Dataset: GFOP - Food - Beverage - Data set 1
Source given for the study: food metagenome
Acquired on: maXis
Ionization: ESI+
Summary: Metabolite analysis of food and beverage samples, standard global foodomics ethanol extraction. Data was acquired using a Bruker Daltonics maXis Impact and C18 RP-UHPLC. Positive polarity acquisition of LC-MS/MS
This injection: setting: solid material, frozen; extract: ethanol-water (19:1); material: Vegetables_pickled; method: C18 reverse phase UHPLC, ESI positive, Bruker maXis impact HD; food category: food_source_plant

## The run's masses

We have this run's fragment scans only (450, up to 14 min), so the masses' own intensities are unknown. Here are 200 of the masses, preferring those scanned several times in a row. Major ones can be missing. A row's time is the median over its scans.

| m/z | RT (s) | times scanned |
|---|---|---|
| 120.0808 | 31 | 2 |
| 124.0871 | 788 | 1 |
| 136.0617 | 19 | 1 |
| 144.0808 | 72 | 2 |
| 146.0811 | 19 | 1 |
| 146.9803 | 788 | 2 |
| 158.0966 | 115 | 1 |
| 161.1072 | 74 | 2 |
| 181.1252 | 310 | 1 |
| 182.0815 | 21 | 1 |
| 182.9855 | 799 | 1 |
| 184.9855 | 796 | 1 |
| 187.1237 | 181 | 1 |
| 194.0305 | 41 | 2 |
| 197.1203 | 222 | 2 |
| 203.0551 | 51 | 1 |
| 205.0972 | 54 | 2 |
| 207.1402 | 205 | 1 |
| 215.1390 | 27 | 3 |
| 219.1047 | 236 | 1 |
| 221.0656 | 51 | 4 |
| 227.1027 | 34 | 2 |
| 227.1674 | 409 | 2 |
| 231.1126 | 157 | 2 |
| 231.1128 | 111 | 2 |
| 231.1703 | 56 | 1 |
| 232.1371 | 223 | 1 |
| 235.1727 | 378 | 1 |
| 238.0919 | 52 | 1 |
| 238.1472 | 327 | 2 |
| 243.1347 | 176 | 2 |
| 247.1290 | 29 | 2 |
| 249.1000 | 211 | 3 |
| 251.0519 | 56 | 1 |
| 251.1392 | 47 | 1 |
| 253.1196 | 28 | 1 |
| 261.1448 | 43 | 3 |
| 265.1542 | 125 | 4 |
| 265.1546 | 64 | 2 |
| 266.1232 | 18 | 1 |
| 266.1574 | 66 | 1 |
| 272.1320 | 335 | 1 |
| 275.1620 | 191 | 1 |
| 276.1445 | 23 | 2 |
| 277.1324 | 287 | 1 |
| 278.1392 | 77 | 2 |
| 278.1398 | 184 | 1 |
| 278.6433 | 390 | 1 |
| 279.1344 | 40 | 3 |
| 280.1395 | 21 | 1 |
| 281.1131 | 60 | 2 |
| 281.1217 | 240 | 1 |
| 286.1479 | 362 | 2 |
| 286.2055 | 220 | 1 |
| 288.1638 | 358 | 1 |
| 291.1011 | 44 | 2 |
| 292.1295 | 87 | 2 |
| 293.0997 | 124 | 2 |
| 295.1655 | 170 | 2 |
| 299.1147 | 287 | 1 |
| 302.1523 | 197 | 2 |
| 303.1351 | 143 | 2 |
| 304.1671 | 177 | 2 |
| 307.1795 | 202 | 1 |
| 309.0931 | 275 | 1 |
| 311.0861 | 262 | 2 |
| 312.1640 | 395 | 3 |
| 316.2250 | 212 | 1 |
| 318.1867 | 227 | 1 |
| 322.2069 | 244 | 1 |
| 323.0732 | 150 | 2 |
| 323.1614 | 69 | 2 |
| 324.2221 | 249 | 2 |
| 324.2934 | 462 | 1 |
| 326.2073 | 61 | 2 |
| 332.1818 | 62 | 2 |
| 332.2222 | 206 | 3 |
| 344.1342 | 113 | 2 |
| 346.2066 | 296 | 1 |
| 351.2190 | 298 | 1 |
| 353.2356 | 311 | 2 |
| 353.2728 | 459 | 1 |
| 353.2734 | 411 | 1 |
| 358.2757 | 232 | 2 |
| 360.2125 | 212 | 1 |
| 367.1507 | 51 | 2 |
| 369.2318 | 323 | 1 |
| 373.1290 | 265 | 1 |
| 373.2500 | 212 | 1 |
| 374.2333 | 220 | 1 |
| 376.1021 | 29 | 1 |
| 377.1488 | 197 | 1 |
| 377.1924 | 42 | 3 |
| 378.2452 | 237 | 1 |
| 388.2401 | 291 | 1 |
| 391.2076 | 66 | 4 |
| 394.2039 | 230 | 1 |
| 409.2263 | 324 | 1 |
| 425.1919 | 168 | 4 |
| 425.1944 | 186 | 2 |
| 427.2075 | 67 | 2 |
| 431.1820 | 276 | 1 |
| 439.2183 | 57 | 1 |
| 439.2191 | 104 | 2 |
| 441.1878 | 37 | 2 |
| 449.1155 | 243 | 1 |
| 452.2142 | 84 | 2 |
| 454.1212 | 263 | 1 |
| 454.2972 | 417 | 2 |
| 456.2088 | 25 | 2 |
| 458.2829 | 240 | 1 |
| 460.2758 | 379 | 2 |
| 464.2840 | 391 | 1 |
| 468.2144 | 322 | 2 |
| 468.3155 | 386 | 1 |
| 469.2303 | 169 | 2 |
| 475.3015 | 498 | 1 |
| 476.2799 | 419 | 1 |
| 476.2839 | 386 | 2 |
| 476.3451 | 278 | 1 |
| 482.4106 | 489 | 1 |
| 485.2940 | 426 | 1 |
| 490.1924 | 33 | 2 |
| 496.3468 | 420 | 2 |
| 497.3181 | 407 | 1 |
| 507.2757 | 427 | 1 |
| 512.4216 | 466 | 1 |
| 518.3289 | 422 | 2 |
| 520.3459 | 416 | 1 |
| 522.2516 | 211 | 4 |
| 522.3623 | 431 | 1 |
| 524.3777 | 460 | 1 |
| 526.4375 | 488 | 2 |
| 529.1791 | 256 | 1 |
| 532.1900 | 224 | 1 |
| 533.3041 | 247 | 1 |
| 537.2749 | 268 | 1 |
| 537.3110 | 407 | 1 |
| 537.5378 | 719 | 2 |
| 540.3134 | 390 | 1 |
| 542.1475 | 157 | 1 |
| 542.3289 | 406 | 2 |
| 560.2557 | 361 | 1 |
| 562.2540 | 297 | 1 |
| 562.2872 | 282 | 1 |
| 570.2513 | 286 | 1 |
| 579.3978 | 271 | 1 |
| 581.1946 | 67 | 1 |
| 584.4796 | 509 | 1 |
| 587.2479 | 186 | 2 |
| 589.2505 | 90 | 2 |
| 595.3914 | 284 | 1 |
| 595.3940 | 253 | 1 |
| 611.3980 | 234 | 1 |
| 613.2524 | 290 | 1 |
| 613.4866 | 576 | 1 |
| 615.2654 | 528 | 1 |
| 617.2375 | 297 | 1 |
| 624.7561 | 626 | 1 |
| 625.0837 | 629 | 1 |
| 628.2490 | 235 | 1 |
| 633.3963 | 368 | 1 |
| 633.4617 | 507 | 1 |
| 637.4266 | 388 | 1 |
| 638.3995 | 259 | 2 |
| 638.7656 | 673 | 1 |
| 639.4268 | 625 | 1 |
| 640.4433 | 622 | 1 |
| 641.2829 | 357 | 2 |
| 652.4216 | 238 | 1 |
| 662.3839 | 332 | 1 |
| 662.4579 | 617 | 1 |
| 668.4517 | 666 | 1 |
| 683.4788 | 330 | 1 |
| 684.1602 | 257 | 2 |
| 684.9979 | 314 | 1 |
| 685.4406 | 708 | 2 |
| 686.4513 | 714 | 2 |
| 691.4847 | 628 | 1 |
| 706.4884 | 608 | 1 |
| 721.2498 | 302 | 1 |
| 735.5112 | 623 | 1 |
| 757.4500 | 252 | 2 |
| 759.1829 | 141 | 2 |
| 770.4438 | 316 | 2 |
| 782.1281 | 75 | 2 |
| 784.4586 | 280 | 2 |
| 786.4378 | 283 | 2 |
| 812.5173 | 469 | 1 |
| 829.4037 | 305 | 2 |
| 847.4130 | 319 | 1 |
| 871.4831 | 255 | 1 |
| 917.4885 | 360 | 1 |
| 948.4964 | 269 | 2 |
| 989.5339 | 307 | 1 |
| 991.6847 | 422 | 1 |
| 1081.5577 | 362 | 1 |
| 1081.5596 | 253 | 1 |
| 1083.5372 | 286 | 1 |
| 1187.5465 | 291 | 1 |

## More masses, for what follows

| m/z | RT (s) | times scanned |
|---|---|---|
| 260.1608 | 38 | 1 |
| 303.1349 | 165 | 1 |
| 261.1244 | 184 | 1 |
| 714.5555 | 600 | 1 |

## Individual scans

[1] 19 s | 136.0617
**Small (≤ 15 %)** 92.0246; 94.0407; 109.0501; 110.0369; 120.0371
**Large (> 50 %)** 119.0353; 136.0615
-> Adenine, C5H5N5, [M+H]+, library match (level 2). SMILES Nc1ncnc2[nH]cnc12. Class: Organoheterocyclic compounds / Imidazopyrimidines.
Peak assignments:
- 92.0246 C4H2N3+ (loss of CH4N2)
- 94.0407 C4H4N3+ (loss of CH2N2)
- 109.0501 C4H5N4+ (loss of HCN)
- 119.0353 C5H3N4+ (loss of NH3)
- 136.0615 precursor

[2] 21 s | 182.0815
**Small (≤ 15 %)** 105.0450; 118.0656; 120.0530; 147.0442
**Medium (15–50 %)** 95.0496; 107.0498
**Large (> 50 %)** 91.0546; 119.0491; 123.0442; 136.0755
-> C9H11NO3, seen as [M+H]+. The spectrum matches Tyrosine, NC(Cc1ccc(O)cc1)C(=O)O (MSI level 2). Compound class: Carboxylic acids and derivatives.
Peak assignments:
- 91.0546 C7H7+ benzyl/tropylium
- 95.0496 C6H7O+ (*c1ccc(O)cc1)
- 107.0498 C7H7O+ hydroxybenzyl
- 118.0656 C8H8N+ (loss of CH2O2 + H2O)
- 119.0491 C8H7O+ (loss of CH5NO2)
- 123.0442 C7H7O2+ (loss of C2H5NO)
- 136.0755 C8H10NO+ tyrosine immonium
- 147.0442 C9H7O2+ (loss of H2O + NH3)

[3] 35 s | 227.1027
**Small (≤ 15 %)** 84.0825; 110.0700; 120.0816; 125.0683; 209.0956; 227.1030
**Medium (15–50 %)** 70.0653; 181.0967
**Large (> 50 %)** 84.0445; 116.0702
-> Putatively PyroGlu-Pro (C10H14N2O4, [M+H]+): O=C1CCC(C(=O)N2CCCC2C(=O)O)N1. Class: Carboxylic acids and derivatives.
Peak assignments:
- 70.0653 C4H8N+ pyrrolinium (proline/pyrrolidine immonium)
- 84.0445 C4H6NO+ (*C1CCC(=O)N1)
- 116.0702 C5H10NO2+
- 181.0967 C9H13N2O2+ (loss of CH2O2)
- 227.1030 precursor

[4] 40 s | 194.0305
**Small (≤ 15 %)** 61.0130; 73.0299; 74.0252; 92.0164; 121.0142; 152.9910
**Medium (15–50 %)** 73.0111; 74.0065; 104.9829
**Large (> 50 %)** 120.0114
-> Tentatively s-allylmercaptocysteine, C=CCSSCC(N)C(=O)O (C6H11NO2S2, [M+H]+). Likely class: Carboxylic acids and derivatives.
Possible structures for C6H11NO2S2 [M+H]+ (probability):
- s-allylmercaptocysteine, C=CCSSCC(N)C(=O)O, p=54%
- C=C(C)SSCC(N)C(=O)O (in silico), p=4%
- C=CCSSNC(C)C(=O)O (in silico), p=3%
- not listed, p=39%
Peak assignments:
- 73.0111 C3H5S+
- 74.0065 C2H4NS+
- 92.0164 C2H6NOS+
- 104.9829 C3H5S2+ (loss of C3H7NO2)
- 120.0114 C3H6NO2S+ (loss of C3H6S)

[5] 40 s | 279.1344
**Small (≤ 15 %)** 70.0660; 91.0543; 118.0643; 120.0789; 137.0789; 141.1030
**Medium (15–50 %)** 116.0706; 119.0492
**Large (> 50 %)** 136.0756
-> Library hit: tyrosyl-proline; C14H18N2O4; [M+H]+; NC(Cc1ccc(O)cc1)C(=O)N1CCCC1C(=O)O. (Carboxylic acids and derivatives).
Peak assignments:
- 70.0660 C4H8N+ pyrrolinium (proline/pyrrolidine immonium)
- 91.0543 C7H7+ benzyl/tropylium
- 116.0706 C5H10NO2+ (*N1CCCC1C(=O)O)
- 118.0643 C8H8N+
- 119.0492 C8H7O+
- 136.0756 C8H10NO+ tyrosine immonium

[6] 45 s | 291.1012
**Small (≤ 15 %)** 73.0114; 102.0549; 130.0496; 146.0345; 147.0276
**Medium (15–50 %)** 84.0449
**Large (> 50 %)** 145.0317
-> Level 2: Glutamyl-S-allylcysteine | C11H18N2O5S | [M+H]+ | O=C(O)C(N)CCC(=O)NC(CSCC=C)C(=O)O. (Carboxylic acids and derivatives).
Peak assignments:
- 73.0114 C3H5S+
- 84.0449 C4H6NO+
- 130.0496 C5H8NO3+ (*C(=O)CCC(N)C(=O)O)
- 145.0317 C6H9O2S+ (*C(CSCC=C)C(=O)O)

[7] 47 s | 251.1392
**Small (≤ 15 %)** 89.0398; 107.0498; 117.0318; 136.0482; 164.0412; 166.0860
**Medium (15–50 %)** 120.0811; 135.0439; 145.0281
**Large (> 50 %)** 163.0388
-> Likely Caffeoyl putrescin, NCCCCNC(=O)C=Cc1ccc(O)c(O)c1 (C13H18N2O3, [M+H]+). Likely class: Cinnamic acids and derivatives.
Possible structures for C13H18N2O3 [M+H]+ (probability):
- Caffeoyl putrescin, NCCCCNC(=O)C=Cc1ccc(O)c(O)c1, p=86%
- not listed, p=14%
Peak assignments:
- 120.0811 C8H10N+
- 135.0439 C8H7O2+ (*C=Cc1ccc(O)c(O)c1)
- 163.0388 C9H7O3+ caffeoyl acylium

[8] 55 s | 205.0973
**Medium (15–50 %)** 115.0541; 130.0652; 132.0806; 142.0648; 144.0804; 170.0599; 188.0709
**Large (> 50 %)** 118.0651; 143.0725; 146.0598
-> Neutral formula C11H12N2O2 ([M+H]+); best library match Tryptophan, SMILES NC(Cc1c[nH]c2ccccc12)C(=O)O. Isomers are not excluded. Compound class: Indoles and derivatives.
Peak assignments:
- 115.0541 C9H7+ (loss of C2H6N2O2)
- 118.0651 C8H8N+ (*c1c[nH]c2ccccc12)
- 130.0652 C9H8N+ indolylmethyl (quinolinium)
- 132.0806 C9H10N+ (*Cc1c[nH]c2ccccc12)
- 142.0648 C10H8N+ (loss of CH5NO2)
- 143.0725 C10H9N+•
- 144.0804 C10H10N+ (loss of CH3NO2)
- 146.0598 C9H8NO+ (loss of C2H5NO)
- 170.0599 C11H8NO+ (loss of H2O + NH3)
- 188.0709 C11H10NO2+ (loss of NH3)

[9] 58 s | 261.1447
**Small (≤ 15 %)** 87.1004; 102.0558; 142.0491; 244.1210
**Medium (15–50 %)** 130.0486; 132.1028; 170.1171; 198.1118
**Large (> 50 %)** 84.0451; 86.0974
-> [M+H]+ of C11H20N2O5: gamma-Glutamylleucine, CC(C)CC(NC(=O)CCC(N)C(=O)O)C(=O)O, or an isomer much like it. Likely class: Carboxylic acids and derivatives.
Possible structures for C11H20N2O5 [M+H]+ (probability):
- gamma-Glutamylleucine, CC(C)CC(NC(=O)CCC(N)C(=O)O)C(=O)O, p=47%
- gamma-Glu-Ile, CCC(C)C(NC(=O)CCC(N)C(=O)O)C(=O)O, p=5%
- CC(C)CC(NC(CCC(N)=O)C(=O)O)C(=O)O, p=4%
- Glu-Leu, CC(C)CC(NC(=O)C(N)CCC(=O)O)C(=O)O, p=3%
- not listed, p=41%
Peak assignments:
- 84.0451 C4H6NO+
- 86.0974 C5H12N+
- 102.0558 C4H8NO2+
- 132.1028 C6H14NO2+
- 142.0491 C6H8NO3+
- 170.1171 C9H16NO2+ (loss of C2H5NO3)
- 198.1118 C10H16NO3+ (loss of CH5NO2)

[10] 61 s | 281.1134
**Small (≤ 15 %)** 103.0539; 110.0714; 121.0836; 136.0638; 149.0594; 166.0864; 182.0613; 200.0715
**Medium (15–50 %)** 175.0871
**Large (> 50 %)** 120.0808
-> [M+H]+ of C13H16N2O5. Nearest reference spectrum Asp-Phe, NC(CC(=O)O)C(=O)NC(Cc1ccccc1)C(=O)O; the fit is partial, so an isomer is as likely. Class: Carboxylic acids and derivatives.
Peak assignments:
- 103.0539 C8H7+
- 120.0808 C8H10N+
- 149.0594 C9H9O2+
- 166.0864 C9H12NO2+
- 175.0871 C10H11N2O+
- 200.0715 C12H10NO2+

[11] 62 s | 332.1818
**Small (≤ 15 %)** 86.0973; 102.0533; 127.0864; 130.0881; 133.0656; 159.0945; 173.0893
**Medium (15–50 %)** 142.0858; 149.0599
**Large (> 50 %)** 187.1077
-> Tentatively Asp-Val-Val, CC(C)C(NC(=O)C(NC(=O)C(N)CC(=O)O)C(C)C)C(=O)O or a related isomer (C14H25N3O6, [M+H]+).
Peak assignments:
- 86.0973 C5H12N+
- 127.0864 C6H11N2O+
- 133.0656 C9H9O+
- 142.0858 C7H12NO2+
- 149.0599 C9H9O2+
- 187.1077 C8H15N2O3+

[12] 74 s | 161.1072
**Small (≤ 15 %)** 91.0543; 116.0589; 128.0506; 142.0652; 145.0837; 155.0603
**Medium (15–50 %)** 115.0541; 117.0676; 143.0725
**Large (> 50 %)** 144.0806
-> Likely Tryptamine, NCCc1c[nH]c2ccccc12 (C10H12N2, [M+H]+). Likely class: Indoles and derivatives.
Possible structures for C10H12N2 [M+H]+ (probability):
- Tryptamine, NCCc1c[nH]c2ccccc12, p=83%
- not listed, p=17%
Peak assignments:
- 91.0543 C7H7+ (loss of C3H6N2)
- 115.0541 C9H7+ (loss of CH6N2)
- 143.0725 C10H9N+•
- 144.0806 C10H10N+ (loss of NH3)

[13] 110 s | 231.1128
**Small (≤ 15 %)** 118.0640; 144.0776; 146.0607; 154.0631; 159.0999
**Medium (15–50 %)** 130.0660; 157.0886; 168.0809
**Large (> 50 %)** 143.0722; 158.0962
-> Neutral formula C13H14N2O2 ([M+H]+); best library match Tetrahydroharman-3-carboxylic acid, SMILES CC1NC(C(=O)O)Cc2c1[nH]c1ccccc21. Class: Harmala alkaloids.
Peak assignments:
- 130.0660 C9H8N+ indolylmethyl (quinolinium)
- 143.0722 C10H9N+•
- 146.0607 C9H8NO+ (loss of C4H7NO)
- 157.0886 C11H11N+•
- 158.0962 C11H12N+ (loss of C2H3NO2)
- 168.0809 C12H10N+ (loss of CH5NO2)

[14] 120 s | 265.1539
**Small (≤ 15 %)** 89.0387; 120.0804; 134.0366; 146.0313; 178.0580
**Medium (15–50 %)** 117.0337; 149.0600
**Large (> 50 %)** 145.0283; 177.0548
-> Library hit: Feruloylputrescine; C14H20N2O3; [M+H]+; COc1cc(C=CC(=O)NCCCCN)ccc1O. No standard was run, so an isomer is possible. Compound class: Cinnamic acids and derivatives.
Peak assignments:
- 89.0387 C7H5+
- 117.0337 C8H5O+
- 145.0283 C9H5O2+
- 149.0600 C9H9O2+ (*C=Cc1ccc(O)c(OC)c1)
- 177.0548 C10H9O3+ feruloyl acylium

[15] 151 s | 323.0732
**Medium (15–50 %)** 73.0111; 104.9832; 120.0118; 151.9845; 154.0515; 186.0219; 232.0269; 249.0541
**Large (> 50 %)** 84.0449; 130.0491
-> Tentatively gamma-glutamyl-S-allylmercaptocysteine, C=CCSSCC(NC(=O)CCC(N)C(=O)O)C(=O)O (C11H18N2O5S2, [M+H]+). Likely class: Carboxylic acids and derivatives.
Possible structures for C11H18N2O5S2 [M+H]+ (probability):
- gamma-glutamyl-S-allylmercaptocysteine, C=CCSSCC(NC(=O)CCC(N)C(=O)O)C(=O)O, p=68%
- not listed, p=32%
Peak assignments:
- 73.0111 C3H5S+
- 84.0449 C4H6NO+
- 104.9832 C3H5S2+
- 120.0118 C3H6NO2S+
- 130.0491 C5H8NO3+
- 186.0219 C7H8NO3S+
- 232.0269 C8H10NO5S+ (loss of C3H9NS)
- 249.0541 C8H13N2O5S+ (loss of C3H6S)

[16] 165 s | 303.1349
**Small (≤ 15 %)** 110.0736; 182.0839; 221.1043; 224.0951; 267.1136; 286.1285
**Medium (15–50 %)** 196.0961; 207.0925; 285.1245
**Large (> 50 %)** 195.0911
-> Tentatively Aspergillspin B, OCC(O)C(O)CC(O)c1nccc2c1[nH]c1ccccc12 (C16H18N2O4, [M+H]+). Likely class: Harmala alkaloids.
Possible structures for C16H18N2O4 [M+H]+ (probability):
- Aspergillspin B, OCC(O)C(O)CC(O)c1nccc2c1[nH]c1ccccc12, p=62%
- not listed, p=38%
Peak assignments:
- 195.0911 C13H11N2+
- 207.0925 C14H11N2+
- 267.1136 C16H15N2O2+ (loss of 2 H2O)
- 285.1245 C16H17N2O3+ (loss of H2O)

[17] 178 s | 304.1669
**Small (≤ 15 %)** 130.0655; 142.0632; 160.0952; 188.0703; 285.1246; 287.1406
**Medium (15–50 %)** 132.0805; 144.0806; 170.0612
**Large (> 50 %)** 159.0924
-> [M+H]+ of C16H21N3O3; probably tryptophylvaline, CC(C)C(NC(=O)C(N)Cc1c[nH]c2ccccc12)C(=O)O or a near isomer. Likely class: Carboxylic acids and derivatives.
Peak assignments:
- 130.0655 C9H8N+
- 132.0805 C9H10N+
- 144.0806 C10H10N+
- 159.0924 C10H11N2+
- 188.0703 C11H10NO2+
- 287.1406 C16H19N2O3+ (loss of NH3)

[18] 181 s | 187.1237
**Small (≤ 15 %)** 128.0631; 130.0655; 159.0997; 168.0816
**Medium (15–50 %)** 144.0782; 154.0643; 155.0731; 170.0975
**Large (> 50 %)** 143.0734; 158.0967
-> Tentatively Tetrahydroharman, CC1NCCc2c1[nH]c1ccccc21 (C12H14N2, [M+H]+).
Possible structures for C12H14N2 [M+H]+ (probability):
- Tetrahydroharman, CC1NCCc2c1[nH]c1ccccc21, p=63%
- 1-methyl-2,3,4,5-tetrahydro-1H-pyrido[4,3-b]indole, CC1NCCc2[nH]c3ccccc3c21, p=6%
- not listed, p=31%
Peak assignments:
- 128.0631 C10H8+•
- 130.0655 C9H8N+ (loss of C3H7N)
- 143.0734 C10H9N+•
- 155.0731 C11H9N+•
- 158.0967 C11H12N+ (loss of CH3N)

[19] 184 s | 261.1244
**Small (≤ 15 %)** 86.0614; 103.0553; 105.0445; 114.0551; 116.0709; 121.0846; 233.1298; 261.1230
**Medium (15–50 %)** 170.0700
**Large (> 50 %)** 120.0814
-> Tentatively cyclo(Phe-4-Hyp), O=C1C(Cc2ccccc2)N=C(O)C2CC(O)CN12 (C14H16N2O3, [M+H]+). Likely class: Carboxylic acids and derivatives.
Possible structures for C14H16N2O3 [M+H]+ (probability):
- cyclo(Phe-4-Hyp), O=C1C(Cc2ccccc2)N=C(O)C2CC(O)CN12, p=69%
- cyclo(-L-Phe-D-6-Hyp), O=C1C(Cc2ccccc2)N=C(O)C2(O)CCCN12, p=10%
- not listed, p=21%
Peak assignments:
- 103.0553 C8H7+
- 114.0551 C5H8NO2+
- 116.0709 C5H10NO2+
- 120.0814 C8H10N+
- 261.1230 precursor

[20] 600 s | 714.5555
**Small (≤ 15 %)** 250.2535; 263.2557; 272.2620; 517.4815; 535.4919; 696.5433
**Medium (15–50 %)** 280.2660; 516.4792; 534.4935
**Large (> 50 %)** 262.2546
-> Tentatively the lipid HexCer 34:2;O3 (C40H75NO9, [M+H]+).
Peak assignments:
- 250.2535 C17H32N+
- 262.2546 C18H32N+
- 516.4792 C34H62NO2+
- 696.5433 C40H74NO8+ (loss of H2O)

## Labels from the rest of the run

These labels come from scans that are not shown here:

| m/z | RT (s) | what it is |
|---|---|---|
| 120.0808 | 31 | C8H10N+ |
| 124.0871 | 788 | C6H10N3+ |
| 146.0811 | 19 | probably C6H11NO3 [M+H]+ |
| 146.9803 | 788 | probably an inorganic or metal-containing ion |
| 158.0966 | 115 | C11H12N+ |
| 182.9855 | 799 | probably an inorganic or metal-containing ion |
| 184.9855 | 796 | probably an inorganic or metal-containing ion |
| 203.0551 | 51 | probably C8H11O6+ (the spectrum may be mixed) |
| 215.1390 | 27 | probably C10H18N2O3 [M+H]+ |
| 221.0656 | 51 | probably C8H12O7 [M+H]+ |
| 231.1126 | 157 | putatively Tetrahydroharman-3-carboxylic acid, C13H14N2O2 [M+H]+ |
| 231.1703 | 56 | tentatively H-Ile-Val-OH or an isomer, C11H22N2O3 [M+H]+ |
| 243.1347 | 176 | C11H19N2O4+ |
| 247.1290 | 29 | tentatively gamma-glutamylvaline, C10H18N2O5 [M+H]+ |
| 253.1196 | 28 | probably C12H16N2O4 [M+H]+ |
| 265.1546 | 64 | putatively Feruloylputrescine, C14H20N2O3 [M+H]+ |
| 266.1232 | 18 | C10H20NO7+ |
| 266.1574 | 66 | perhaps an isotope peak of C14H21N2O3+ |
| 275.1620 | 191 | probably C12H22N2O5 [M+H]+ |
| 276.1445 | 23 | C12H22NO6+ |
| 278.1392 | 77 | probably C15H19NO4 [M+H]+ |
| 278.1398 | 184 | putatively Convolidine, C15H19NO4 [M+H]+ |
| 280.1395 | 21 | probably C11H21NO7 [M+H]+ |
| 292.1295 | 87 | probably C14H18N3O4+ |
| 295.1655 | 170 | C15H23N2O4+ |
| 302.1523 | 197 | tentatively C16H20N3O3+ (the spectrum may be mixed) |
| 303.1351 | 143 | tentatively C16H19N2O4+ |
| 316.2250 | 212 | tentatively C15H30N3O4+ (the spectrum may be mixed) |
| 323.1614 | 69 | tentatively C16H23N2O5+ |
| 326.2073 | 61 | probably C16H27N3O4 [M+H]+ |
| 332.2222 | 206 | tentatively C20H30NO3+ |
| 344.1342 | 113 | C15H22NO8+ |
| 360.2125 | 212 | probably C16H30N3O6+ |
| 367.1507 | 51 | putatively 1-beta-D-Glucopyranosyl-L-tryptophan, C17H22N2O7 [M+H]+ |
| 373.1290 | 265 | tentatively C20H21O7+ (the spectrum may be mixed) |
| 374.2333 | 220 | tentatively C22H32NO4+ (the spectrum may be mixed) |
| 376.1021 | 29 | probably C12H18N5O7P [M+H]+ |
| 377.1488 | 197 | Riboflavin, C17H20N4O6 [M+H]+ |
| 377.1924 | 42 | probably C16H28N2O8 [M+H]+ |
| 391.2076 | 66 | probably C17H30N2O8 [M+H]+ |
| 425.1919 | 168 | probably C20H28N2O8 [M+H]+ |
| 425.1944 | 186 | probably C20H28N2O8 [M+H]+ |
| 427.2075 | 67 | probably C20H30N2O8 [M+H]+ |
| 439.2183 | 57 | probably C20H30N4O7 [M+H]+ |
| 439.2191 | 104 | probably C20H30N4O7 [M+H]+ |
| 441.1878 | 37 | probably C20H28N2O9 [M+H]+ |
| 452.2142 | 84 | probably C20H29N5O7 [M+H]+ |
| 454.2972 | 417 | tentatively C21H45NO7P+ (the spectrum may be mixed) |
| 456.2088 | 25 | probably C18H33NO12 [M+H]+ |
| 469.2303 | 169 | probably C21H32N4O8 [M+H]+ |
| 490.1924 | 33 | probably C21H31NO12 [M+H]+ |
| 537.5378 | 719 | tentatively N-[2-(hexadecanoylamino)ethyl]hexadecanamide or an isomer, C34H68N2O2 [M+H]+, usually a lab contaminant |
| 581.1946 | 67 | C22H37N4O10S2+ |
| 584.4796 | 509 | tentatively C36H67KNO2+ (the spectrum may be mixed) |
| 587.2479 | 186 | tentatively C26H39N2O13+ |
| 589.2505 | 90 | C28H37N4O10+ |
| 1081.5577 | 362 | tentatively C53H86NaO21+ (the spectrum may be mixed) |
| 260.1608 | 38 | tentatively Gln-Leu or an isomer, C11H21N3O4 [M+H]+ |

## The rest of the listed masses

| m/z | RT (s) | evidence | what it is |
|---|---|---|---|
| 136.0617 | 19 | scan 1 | putatively Adenine, C5H5N5 [M+H]+ |
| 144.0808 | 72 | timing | probably [M+H-NH3]+ of the molecule that gives 161.1072 (likely Tryptamine) |
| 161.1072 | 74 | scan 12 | likely Tryptamine, C10H12N2 [M+H]+ |
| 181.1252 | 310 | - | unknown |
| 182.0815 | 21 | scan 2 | putatively Tyrosine, C9H11NO3 [M+H]+ |
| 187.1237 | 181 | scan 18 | tentatively Tetrahydroharman, C12H14N2 [M+H]+ |
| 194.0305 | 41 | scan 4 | tentatively s-allylmercaptocysteine, C6H11NO2S2 [M+H]+ |
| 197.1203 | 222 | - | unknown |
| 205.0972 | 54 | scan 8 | putatively Tryptophan, C11H12N2O2 [M+H]+ |
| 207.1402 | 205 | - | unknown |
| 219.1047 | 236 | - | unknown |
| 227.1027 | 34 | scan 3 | putatively PyroGlu-Pro, C10H14N2O4 [M+H]+ |
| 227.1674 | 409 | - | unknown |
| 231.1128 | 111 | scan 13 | putatively Tetrahydroharman-3-carboxylic acid, C13H14N2O2 [M+H]+ |
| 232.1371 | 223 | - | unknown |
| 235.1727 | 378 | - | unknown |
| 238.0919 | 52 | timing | probably [M+NH4]+ of the molecule that gives 221.0656 (C8H12O7) |
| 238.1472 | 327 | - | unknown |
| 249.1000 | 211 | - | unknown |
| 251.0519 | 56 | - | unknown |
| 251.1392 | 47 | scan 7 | likely Caffeoyl putrescin, C13H18N2O3 [M+H]+ |
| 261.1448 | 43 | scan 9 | gamma-Glutamylleucine or an isomer, C11H20N2O5 [M+H]+ |
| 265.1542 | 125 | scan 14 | putatively Feruloylputrescine, C14H20N2O3 [M+H]+ |
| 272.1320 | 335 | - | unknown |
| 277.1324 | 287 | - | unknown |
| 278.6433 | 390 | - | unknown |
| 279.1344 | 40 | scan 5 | putatively tyrosyl-proline, C14H18N2O4 [M+H]+ |
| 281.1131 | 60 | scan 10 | tentatively Asp-Phe or an isomer, C13H16N2O5 [M+H]+ |
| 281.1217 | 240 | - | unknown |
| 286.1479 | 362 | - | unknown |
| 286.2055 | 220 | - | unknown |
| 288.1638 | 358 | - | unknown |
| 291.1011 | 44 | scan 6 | putatively Glutamyl-S-allylcysteine, C11H18N2O5S [M+H]+ |
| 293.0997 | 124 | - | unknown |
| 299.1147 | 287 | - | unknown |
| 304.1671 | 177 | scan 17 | likely tryptophylvaline or an isomer, C16H21N3O3 [M+H]+ |
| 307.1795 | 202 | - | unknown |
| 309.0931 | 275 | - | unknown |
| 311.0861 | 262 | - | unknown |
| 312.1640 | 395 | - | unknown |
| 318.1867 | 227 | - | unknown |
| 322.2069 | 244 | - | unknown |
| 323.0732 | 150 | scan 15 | tentatively gamma-glutamyl-S-allylmercaptocysteine, C11H18N2O5S2 [M+H]+ |
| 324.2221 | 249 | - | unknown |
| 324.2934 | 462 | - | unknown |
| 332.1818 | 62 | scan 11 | tentatively Asp-Val-Val or an isomer, C14H25N3O6 [M+H]+ |
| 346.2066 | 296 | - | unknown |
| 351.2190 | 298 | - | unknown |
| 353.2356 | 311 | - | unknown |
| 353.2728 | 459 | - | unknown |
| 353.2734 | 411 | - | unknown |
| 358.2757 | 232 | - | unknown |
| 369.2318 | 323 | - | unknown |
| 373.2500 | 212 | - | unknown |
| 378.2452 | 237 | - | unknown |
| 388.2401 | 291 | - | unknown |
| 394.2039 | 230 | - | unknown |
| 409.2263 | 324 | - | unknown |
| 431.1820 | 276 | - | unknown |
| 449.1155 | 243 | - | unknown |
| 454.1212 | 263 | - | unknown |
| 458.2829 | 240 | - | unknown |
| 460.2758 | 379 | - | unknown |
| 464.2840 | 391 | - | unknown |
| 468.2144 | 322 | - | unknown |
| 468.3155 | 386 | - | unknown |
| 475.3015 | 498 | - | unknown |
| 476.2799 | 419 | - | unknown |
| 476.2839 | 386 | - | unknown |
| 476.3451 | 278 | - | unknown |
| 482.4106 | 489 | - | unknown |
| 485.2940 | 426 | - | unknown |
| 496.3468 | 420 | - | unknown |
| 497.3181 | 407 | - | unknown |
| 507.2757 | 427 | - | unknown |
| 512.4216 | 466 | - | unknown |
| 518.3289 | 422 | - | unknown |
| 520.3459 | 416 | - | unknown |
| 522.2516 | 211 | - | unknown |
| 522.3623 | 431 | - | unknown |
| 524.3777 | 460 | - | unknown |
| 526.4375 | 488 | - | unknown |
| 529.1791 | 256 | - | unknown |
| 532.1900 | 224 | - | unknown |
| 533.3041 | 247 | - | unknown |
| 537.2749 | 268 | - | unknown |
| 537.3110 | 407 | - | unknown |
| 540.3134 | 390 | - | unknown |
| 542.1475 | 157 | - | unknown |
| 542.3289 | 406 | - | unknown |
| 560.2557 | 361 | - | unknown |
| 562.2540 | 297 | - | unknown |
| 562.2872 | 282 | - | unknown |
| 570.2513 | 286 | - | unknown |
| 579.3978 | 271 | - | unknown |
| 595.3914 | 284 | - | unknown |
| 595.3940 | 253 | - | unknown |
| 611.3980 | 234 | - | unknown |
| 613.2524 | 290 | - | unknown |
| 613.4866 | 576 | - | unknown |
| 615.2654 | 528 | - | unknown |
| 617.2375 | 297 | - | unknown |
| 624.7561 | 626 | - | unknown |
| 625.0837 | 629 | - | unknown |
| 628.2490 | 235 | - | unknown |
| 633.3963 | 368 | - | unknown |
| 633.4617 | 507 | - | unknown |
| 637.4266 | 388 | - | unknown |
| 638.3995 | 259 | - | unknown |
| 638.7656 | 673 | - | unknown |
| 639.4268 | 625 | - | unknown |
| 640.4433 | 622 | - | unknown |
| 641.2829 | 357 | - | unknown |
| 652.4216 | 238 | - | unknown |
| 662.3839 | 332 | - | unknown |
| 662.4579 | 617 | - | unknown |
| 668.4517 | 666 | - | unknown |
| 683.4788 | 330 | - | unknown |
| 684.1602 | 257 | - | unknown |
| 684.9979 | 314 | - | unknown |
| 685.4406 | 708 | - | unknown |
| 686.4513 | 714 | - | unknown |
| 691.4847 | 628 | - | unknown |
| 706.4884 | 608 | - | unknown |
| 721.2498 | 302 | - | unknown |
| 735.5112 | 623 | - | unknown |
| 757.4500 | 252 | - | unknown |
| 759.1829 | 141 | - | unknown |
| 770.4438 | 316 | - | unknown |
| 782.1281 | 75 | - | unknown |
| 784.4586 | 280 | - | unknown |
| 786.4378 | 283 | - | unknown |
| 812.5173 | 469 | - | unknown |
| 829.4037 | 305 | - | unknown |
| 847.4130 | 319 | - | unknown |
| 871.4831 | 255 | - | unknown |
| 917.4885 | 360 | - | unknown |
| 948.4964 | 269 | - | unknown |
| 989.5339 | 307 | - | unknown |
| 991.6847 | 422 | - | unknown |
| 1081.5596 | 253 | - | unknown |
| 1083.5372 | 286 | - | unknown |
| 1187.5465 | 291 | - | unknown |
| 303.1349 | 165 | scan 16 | tentatively Aspergillspin B, C16H18N2O4 [M+H]+ |
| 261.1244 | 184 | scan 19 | tentatively cyclo(Phe-4-Hyp), C14H16N2O3 [M+H]+ |
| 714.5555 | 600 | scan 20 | tentatively HexCer 34:2;O3, C40H75NO9 [M+H]+ |

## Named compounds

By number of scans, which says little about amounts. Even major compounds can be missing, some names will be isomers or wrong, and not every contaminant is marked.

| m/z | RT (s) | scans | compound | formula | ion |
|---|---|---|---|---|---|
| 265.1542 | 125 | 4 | putatively Feruloylputrescine | C14H20N2O3 | [M+H]+ |
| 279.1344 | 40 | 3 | putatively tyrosyl-proline | C14H18N2O4 | [M+H]+ |
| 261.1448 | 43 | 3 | gamma-Glutamylleucine or an isomer | C11H20N2O5 | [M+H]+ |
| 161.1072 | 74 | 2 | likely Tryptamine | C10H12N2 | [M+H]+ |
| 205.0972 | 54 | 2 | putatively Tryptophan | C11H12N2O2 | [M+H]+ |
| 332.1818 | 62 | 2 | tentatively Asp-Val-Val or an isomer | C14H25N3O6 | [M+H]+ |
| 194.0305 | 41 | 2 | tentatively s-allylmercaptocysteine | C6H11NO2S2 | [M+H]+ |
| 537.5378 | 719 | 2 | tentatively N-[2-(hexadecanoylamino)ethyl]hexadecanamide or an isomer, usually a lab contaminant | C34H68N2O2 | [M+H]+ |
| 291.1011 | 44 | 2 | putatively Glutamyl-S-allylcysteine | C11H18N2O5S | [M+H]+ |
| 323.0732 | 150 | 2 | tentatively gamma-glutamyl-S-allylmercaptocysteine | C11H18N2O5S2 | [M+H]+ |
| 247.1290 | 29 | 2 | tentatively gamma-glutamylvaline | C10H18N2O5 | [M+H]+ |
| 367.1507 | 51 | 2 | putatively 1-beta-D-Glucopyranosyl-L-tryptophan | C17H22N2O7 | [M+H]+ |
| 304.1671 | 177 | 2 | likely tryptophylvaline or an isomer | C16H21N3O3 | [M+H]+ |
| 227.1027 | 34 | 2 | putatively PyroGlu-Pro | C10H14N2O4 | [M+H]+ |
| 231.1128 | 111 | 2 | putatively Tetrahydroharman-3-carboxylic acid | C13H14N2O2 | [M+H]+ |
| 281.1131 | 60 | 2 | tentatively Asp-Phe or an isomer | C13H16N2O5 | [M+H]+ |
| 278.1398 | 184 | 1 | putatively Convolidine | C15H19NO4 | [M+H]+ |
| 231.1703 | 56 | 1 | tentatively H-Ile-Val-OH or an isomer | C11H22N2O3 | [M+H]+ |
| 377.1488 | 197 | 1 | Riboflavin | C17H20N4O6 | [M+H]+ |
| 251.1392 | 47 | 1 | likely Caffeoyl putrescin | C13H18N2O3 | [M+H]+ |
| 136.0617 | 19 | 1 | putatively Adenine | C5H5N5 | [M+H]+ |
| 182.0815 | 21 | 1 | putatively Tyrosine | C9H11NO3 | [M+H]+ |
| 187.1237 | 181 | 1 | tentatively Tetrahydroharman | C12H14N2 | [M+H]+ |
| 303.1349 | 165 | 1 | tentatively Aspergillspin B | C16H18N2O4 | [M+H]+ |
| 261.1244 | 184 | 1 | tentatively cyclo(Phe-4-Hyp) | C14H16N2O3 | [M+H]+ |
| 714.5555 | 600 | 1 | tentatively HexCer 34:2;O3 | C40H75NO9 | [M+H]+ |
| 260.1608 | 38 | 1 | tentatively Gln-Leu or an isomer | C11H21N3O4 | [M+H]+ |